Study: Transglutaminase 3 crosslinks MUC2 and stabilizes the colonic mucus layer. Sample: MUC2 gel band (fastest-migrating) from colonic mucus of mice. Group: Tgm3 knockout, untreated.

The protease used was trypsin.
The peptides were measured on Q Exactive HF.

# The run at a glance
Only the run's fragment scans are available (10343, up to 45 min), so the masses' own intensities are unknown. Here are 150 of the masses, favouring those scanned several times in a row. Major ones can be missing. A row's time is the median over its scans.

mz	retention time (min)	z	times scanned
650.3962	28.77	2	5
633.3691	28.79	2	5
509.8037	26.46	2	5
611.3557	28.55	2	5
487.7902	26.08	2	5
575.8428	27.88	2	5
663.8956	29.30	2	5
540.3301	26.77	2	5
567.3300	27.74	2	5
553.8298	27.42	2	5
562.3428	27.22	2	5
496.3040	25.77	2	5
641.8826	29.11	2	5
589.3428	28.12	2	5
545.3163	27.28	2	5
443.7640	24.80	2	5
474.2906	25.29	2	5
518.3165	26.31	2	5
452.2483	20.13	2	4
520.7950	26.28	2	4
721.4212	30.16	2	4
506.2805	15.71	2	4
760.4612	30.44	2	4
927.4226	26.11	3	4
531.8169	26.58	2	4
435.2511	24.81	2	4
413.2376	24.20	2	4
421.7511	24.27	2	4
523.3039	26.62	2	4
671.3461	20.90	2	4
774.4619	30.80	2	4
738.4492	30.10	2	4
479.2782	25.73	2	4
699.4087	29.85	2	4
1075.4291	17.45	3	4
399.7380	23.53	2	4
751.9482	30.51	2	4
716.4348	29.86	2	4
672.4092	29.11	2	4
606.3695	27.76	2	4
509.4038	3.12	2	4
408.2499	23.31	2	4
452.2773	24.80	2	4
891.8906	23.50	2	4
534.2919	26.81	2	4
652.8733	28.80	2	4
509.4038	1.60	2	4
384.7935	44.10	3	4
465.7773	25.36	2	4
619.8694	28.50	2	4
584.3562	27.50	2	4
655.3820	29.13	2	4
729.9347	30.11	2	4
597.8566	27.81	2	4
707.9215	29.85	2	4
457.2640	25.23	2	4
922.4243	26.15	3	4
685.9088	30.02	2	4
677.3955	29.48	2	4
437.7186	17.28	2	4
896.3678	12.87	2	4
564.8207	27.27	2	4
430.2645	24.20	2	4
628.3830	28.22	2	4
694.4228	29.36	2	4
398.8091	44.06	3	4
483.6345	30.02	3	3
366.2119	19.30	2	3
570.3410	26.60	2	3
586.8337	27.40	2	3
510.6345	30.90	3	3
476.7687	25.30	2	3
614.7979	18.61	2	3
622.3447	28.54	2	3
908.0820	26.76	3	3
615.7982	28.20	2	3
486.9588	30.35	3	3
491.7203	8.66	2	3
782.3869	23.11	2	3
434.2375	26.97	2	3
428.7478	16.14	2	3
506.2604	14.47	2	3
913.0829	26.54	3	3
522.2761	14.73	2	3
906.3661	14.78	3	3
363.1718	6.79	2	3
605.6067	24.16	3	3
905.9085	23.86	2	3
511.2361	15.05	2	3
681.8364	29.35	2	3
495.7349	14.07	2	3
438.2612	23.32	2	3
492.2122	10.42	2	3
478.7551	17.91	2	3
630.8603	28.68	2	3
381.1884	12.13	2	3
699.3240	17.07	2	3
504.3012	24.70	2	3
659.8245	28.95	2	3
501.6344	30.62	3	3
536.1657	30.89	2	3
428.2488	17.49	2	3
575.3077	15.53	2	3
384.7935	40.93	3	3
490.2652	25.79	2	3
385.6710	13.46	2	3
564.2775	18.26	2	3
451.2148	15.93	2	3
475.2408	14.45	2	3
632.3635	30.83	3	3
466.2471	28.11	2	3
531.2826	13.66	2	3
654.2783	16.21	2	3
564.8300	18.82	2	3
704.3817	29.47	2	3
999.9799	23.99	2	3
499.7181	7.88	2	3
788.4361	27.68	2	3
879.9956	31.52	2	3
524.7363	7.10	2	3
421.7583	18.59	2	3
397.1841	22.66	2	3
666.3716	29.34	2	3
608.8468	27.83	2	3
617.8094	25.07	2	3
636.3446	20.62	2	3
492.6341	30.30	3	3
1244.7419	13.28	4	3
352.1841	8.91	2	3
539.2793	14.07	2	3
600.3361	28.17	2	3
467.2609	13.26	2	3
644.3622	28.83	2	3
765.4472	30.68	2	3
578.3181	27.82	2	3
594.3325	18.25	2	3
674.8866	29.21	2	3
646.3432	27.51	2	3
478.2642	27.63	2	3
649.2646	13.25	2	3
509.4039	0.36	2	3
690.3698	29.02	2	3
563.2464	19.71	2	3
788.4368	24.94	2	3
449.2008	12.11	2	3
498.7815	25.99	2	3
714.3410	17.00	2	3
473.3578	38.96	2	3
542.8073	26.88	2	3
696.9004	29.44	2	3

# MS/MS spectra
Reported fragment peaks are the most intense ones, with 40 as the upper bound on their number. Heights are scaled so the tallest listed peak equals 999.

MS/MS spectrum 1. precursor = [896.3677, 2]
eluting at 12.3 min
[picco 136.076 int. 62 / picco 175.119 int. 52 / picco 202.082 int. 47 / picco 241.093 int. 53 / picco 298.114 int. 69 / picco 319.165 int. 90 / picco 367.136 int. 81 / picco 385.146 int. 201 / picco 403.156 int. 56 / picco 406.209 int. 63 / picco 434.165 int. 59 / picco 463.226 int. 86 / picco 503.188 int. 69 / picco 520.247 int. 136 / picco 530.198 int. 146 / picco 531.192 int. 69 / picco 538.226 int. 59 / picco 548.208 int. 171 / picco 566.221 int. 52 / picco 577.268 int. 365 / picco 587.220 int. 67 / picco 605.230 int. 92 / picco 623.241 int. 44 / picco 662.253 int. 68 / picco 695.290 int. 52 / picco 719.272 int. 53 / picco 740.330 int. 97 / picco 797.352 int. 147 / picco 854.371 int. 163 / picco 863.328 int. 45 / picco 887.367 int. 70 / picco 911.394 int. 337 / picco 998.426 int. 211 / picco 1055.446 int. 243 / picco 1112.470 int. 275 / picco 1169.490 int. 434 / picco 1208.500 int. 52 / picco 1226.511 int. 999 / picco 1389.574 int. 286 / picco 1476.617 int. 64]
Identified fragments: 175.119 (y(1) +R); 463.226 (y(5)); 520.247 (y(6) +G); 577.268 (y(7) +G); 740.330 (y(8) +Y); 797.352 (y(9) +G); 854.371 (y(10) +G); 911.394 (y(11) +G); 998.426 (y(12) +S); 1055.446 (y(13) +G); 1112.470 (y(14) +G); 1169.490 (y(15) +G); 1226.511 (y(16) +G); 1389.574 (y(17) +Y); 695.290 (y(17)++); 1476.617 (y(18) +S); 202.082 (b(3) +GGS); 403.156 (b(6) +GGS); 566.221 (b(7) +Y); 623.241 (b(8) +G); 1208.500 (y(16)-H2O); 241.093 (b(4)-H2O); 298.114 (b(5)-H2O); 385.146 (b(6)-H2O); 548.208 (b(7)-H2O); 605.230 (b(8)-H2O); 662.253 (b(9)-H2O); 719.272 (b(10)-H2O); 863.328 (b(12)-H2O); 538.226 (a(7)); 887.367 (prec-H2O++); 136.076 (imm Y)
Best match: GGSGGSYGGGGSGGGYGGGSGSR
Chance of being right: 0.99
Source protein: Keratin, type I cytoskeletal 9 (KRT9, P35527, Homo sapiens) (or a close relative), a common contaminant

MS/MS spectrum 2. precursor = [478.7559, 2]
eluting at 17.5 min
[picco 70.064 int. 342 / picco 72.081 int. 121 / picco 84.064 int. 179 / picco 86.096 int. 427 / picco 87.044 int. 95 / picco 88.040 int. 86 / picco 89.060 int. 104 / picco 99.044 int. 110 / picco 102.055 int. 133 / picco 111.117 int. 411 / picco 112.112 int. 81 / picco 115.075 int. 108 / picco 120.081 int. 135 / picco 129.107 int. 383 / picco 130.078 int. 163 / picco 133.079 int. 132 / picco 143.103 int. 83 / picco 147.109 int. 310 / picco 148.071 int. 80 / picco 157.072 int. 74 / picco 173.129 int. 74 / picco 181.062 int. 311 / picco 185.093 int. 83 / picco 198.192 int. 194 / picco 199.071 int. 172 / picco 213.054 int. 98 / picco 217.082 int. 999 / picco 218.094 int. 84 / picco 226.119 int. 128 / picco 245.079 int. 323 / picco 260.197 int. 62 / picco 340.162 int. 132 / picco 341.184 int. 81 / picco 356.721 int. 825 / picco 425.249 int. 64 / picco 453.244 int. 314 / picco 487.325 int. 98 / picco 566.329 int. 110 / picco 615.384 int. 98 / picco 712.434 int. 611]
Identified fragments: 260.197 (y(2) +IK); 487.325 (y(4) +NL); 615.384 (y(5) +Q); 712.434 (y(6) +P); 356.721 (y(6)++); 245.079 (b(2) +DE); 88.040 (a(1)); 217.082 (a(2)); 226.119 (internal PQ); 340.162 (internal PQN); 453.244 (internal PQNL); 566.329 (internal PQNLI); 70.064 (imm P); 86.096 (imm L/I); 102.055 (imm E)
Best match: DEPQNLIK
Chance of being right: 0.95
Source protein: Albumin (ALB, P02769, Bos taurus), a common contaminant

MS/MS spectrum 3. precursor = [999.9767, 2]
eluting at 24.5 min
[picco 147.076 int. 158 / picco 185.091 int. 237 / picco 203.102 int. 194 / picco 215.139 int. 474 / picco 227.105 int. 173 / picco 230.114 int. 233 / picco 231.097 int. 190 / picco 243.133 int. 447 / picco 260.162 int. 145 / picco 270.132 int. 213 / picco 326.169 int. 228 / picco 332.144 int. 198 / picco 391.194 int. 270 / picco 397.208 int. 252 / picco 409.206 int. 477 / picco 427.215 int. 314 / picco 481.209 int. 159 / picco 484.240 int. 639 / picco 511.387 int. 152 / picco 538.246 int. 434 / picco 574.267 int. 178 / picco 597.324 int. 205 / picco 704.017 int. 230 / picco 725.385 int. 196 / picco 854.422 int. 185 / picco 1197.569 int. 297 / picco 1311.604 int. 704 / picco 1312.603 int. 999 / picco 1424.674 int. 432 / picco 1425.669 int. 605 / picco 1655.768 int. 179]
Identified fragments: 397.208 (y(3) +SYK); 484.240 (y(4) +S); 597.324 (y(5) +I); 725.385 (y(6) +Q); 854.422 (y(7) +E); 1197.569 (y(10) +N(+0.98)N(+0.98)I); 1312.603 (y(11) +D); 1425.669 (y(12) +I); 1655.768 (y(14) +TE); 243.133 (b(2) +EL); 574.267 (b(5) +TTE); 326.169 (b(3)-H2O); 427.215 (b(4)-H2O); 215.139 (a(2)); 185.091 (internal TT-H2O); 203.102 (internal TT); 231.097 (internal TE); 332.144 (internal TTE)
Best match: ELTTEIDN(+0.98)N(+0.98)IEQISSYK
Chance of being right: 0.95
Source protein: Keratin, type I cytoskeletal 10 (KRT10, P13645, Homo sapiens) (or a close relative), a common contaminant

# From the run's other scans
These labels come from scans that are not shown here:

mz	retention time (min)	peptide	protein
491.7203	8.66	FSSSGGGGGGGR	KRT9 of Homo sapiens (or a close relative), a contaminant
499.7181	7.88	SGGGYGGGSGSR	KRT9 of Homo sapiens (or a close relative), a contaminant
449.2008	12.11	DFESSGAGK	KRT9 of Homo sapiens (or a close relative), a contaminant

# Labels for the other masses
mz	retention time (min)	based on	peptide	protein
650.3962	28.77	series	likely a PEG-type polymer or detergent, in a series with steps of C2H4O	-
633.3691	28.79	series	likely a PEG-type polymer or detergent, in a series with steps of C2H4O	-
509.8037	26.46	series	likely a PEG-type polymer or detergent, in a series with steps of C2H4O	-
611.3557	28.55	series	likely a PEG-type polymer or detergent, in a series with steps of C2H4O	-
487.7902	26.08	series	likely a PEG-type polymer or detergent, in a series with steps of C2H4O	-
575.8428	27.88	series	likely a PEG-type polymer or detergent, in a series with steps of C2H4O	-
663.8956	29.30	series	likely a PEG-type polymer or detergent, in a series with steps of C2H4O	-
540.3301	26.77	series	likely a PEG-type polymer or detergent, in a series with steps of C2H4O	-
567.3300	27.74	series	likely a PEG-type polymer or detergent, in a series with steps of C2H4O	-
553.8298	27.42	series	likely a PEG-type polymer or detergent, in a series with steps of C2H4O	-
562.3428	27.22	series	likely a PEG-type polymer or detergent, in a series with steps of C2H4O	-
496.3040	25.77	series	likely a PEG-type polymer or detergent, in a series with steps of C2H4O	-
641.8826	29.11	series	likely a PEG-type polymer or detergent, in a series with steps of C2H4O	-
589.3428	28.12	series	likely a PEG-type polymer or detergent, in a series with steps of C2H4O	-
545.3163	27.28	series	likely a PEG-type polymer or detergent, in a series with steps of C2H4O	-
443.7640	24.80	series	likely a PEG-type polymer or detergent, in a series with steps of C2H4O	-
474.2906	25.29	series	likely a PEG-type polymer or detergent, in a series with steps of C2H4O	-
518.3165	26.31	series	likely a PEG-type polymer or detergent, in a series with steps of C2H4O	-
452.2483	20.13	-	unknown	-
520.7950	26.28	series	likely a PEG-type polymer or detergent, in a series with steps of C2H4O	-
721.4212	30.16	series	likely a PEG-type polymer or detergent, in a series with steps of C2H4O	-
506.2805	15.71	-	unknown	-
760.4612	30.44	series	likely a PEG-type polymer or detergent, in a series with steps of C2H4O	-
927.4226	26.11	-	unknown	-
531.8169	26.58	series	likely a PEG-type polymer or detergent, in a series with steps of C2H4O	-
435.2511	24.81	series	likely a PEG-type polymer or detergent, in a series with steps of C2H4O	-
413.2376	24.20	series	likely a PEG-type polymer or detergent, in a series with steps of C2H4O	-
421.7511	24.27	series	likely a PEG-type polymer or detergent, in a series with steps of C2H4O	-
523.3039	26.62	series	likely a PEG-type polymer or detergent, in a series with steps of C2H4O	-
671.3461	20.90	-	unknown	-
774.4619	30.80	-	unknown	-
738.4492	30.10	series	likely a PEG-type polymer or detergent, in a series with steps of C2H4O	-
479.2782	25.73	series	likely a PEG-type polymer or detergent, in a series with steps of C2H4O	-
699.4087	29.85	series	likely a PEG-type polymer or detergent, in a series with steps of C2H4O	-
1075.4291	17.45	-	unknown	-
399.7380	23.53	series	likely a PEG-type polymer or detergent, in a series with steps of C2H4O	-
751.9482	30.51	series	likely a PEG-type polymer or detergent, in a series with steps of C2H4O	-
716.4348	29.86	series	likely a PEG-type polymer or detergent, in a series with steps of C2H4O	-
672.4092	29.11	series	likely a PEG-type polymer or detergent, in a series with steps of C2H4O	-
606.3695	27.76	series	likely a PEG-type polymer or detergent, in a series with steps of C2H4O	-
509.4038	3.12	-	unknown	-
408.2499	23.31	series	likely a PEG-type polymer or detergent, in a series with steps of C2H4O	-
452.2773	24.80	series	likely a PEG-type polymer or detergent, in a series with steps of C2H4O	-
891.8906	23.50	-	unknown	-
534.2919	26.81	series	likely a PEG-type polymer or detergent, in a series with steps of C2H4O	-
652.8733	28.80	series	likely a PEG-type polymer or detergent, in a series with steps of C2H4O	-
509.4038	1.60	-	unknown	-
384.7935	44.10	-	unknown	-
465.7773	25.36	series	likely a PEG-type polymer or detergent, in a series with steps of C2H4O	-
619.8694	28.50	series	likely a PEG-type polymer or detergent, in a series with steps of C2H4O	-
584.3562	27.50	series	likely a PEG-type polymer or detergent, in a series with steps of C2H4O	-
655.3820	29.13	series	likely a PEG-type polymer or detergent, in a series with steps of C2H4O	-
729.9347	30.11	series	likely a PEG-type polymer or detergent, in a series with steps of C2H4O	-
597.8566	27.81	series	likely a PEG-type polymer or detergent, in a series with steps of C2H4O	-
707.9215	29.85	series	likely a PEG-type polymer or detergent, in a series with steps of C2H4O	-
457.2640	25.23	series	likely a PEG-type polymer or detergent, in a series with steps of C2H4O	-
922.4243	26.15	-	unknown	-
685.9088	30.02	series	likely a PEG-type polymer or detergent, in a series with steps of C2H4O	-
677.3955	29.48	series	likely a PEG-type polymer or detergent, in a series with steps of C2H4O	-
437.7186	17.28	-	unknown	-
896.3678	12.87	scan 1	GGSGGSYGGGGSGGGYGGGSGSR	KRT9 of Homo sapiens (or a close relative), a contaminant
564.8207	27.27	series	likely a PEG-type polymer or detergent, in a series with steps of C2H4O	-
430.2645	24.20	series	likely a PEG-type polymer or detergent, in a series with steps of C2H4O	-
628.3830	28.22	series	likely a PEG-type polymer or detergent, in a series with steps of C2H4O	-
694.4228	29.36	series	likely a PEG-type polymer or detergent, in a series with steps of C2H4O	-
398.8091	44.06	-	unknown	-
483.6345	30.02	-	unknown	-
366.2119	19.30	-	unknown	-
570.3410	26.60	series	likely a PEG-type polymer or detergent, in a series with steps of C2H4O	-
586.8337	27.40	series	likely a PEG-type polymer or detergent, in a series with steps of C2H4O	-
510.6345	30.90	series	likely a PEG-type polymer or detergent, in a series with steps of C2H4O	-
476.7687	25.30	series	likely a PEG-type polymer or detergent, in a series with steps of C2H4O	-
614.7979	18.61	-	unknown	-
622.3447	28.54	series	likely a PEG-type polymer or detergent, in a series with steps of C2H4O	-
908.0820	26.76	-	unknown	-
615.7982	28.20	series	likely a PEG-type polymer or detergent, in a series with steps of C2H4O	-
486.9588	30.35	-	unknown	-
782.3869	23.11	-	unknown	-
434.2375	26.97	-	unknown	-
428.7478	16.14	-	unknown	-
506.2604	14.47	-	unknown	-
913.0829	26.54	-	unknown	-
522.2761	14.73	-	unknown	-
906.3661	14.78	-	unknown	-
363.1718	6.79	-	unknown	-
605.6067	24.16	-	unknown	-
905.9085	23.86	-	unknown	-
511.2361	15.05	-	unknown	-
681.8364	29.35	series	likely a PEG-type polymer or detergent, in a series with steps of C2H4O	-
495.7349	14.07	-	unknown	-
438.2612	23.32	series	likely a PEG-type polymer or detergent, in a series with steps of C2H4O	-
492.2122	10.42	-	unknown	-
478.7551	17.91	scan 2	DEPQNLIK	ALB of Bos taurus, a contaminant
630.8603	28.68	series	likely a PEG-type polymer or detergent, in a series with steps of C2H4O	-
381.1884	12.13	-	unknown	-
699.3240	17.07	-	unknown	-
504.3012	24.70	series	likely a PEG-type polymer or detergent, in a series with steps of C2H4O	-
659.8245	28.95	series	likely a PEG-type polymer or detergent, in a series with steps of C2H4O	-
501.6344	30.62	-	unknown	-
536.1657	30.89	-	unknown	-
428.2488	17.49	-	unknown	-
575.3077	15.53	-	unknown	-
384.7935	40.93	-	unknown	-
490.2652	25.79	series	likely a PEG-type polymer or detergent, in a series with steps of C2H4O	-
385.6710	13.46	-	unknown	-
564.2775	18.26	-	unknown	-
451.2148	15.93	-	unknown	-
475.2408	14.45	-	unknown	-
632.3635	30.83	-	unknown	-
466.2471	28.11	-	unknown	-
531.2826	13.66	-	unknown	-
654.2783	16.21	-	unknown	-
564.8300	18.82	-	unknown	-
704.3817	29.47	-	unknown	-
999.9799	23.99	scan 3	ELTTEIDN(+0.98)N(+0.98)IEQISSYK	KRT10 of Homo sapiens (or a close relative), a contaminant
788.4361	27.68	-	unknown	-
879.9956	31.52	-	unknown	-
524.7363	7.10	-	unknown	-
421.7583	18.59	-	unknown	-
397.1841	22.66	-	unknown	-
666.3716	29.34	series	likely a PEG-type polymer or detergent, in a series with steps of C2H4O	-
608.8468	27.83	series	likely a PEG-type polymer or detergent, in a series with steps of C2H4O	-
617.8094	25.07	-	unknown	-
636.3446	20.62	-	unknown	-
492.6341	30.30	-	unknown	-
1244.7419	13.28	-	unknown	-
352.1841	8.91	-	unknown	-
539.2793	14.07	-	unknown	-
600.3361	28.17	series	likely a PEG-type polymer or detergent, in a series with steps of C2H4O	-
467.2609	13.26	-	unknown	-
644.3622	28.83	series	likely a PEG-type polymer or detergent, in a series with steps of C2H4O	-
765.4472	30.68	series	likely a PEG-type polymer or detergent, in a series with steps of C2H4O	-
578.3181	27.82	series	likely a PEG-type polymer or detergent, in a series with steps of C2H4O	-
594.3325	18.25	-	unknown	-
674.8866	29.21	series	likely a PEG-type polymer or detergent, in a series with steps of C2H4O	-
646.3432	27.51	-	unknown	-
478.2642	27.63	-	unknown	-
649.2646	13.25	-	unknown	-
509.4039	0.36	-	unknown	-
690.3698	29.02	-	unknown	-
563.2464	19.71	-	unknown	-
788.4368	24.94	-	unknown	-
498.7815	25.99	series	likely a PEG-type polymer or detergent, in a series with steps of C2H4O	-
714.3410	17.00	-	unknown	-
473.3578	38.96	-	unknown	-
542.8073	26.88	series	likely a PEG-type polymer or detergent, in a series with steps of C2H4O	-
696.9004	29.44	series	likely a PEG-type polymer or detergent, in a series with steps of C2H4O	-

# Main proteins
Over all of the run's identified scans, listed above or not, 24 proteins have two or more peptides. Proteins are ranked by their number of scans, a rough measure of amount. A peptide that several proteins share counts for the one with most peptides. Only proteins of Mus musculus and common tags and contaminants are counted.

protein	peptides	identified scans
Keratin, type II cytoskeletal 1 (KRT1, P04264, Homo sapiens), a common contaminant	61	72
Keratin, type I cytoskeletal 9 (KRT9, P35527, Homo sapiens), a common contaminant	59	67
Hornerin (HRNR, Q86YZ3, Homo sapiens), a common contaminant	32	49
Keratin, type I cytoskeletal 10 (KRT10, P13645, Homo sapiens), a common contaminant	34	41
Keratin, type II cytoskeletal 2 epidermal (KRT2, P35908, Homo sapiens), a common contaminant	32	33
Trypsin (P00761, Sus scrofa), a common contaminant	15	22
Albumin (ALB, P02769, Bos taurus), a common contaminant	13	16
Keratin, type I cytoskeletal 14 (KRT14, P02533, Homo sapiens), a common contaminant	12	13
Keratin, type II cytoskeletal 5 (Krt5, Q922U2), a common contaminant	8	8
Junction plakoglobin (Jup, Q02257)	6	6
Keratin, type II cytoskeletal 5 (KRT5, P13647, Homo sapiens), a common contaminant	6	6
Albumin (ALB, P02768, Homo sapiens), a common contaminant	6	6
Keratin, type I cytoskeletal 16 (KRT16, P08779, Homo sapiens), a common contaminant	6	6
Desmoplakin (Dsp, E9Q557)	5	5
Mucin-2 (Muc2, Q80Z19)	5	5
Dermcidin (DCD, P81605, Homo sapiens), a common contaminant	5	5
Desmoglein-1 (DSG1, Q02413, Homo sapiens), a common contaminant	5	5
Apolipoprotein A-I (APOA1, P15497, Bos taurus), a common contaminant	5	5
Keratin, type I cytoskeletal 19 (Krt19, P19001) (or a close relative)	4	5
Alpha-S1-casein (CSN1S1, P02662, Bos taurus), a common contaminant	4	4
Albumin (Alb, P07724)	3	3
Keratin, type II cytoskeletal 6B (KRT6B, P04259, Homo sapiens), a common contaminant	3	3
Actin, cytoplasmic 2 (Actg1, P63260) (or a close relative)	2	2
Keratin, type II cytoskeletal 8 (Krt8, P11679)	2	2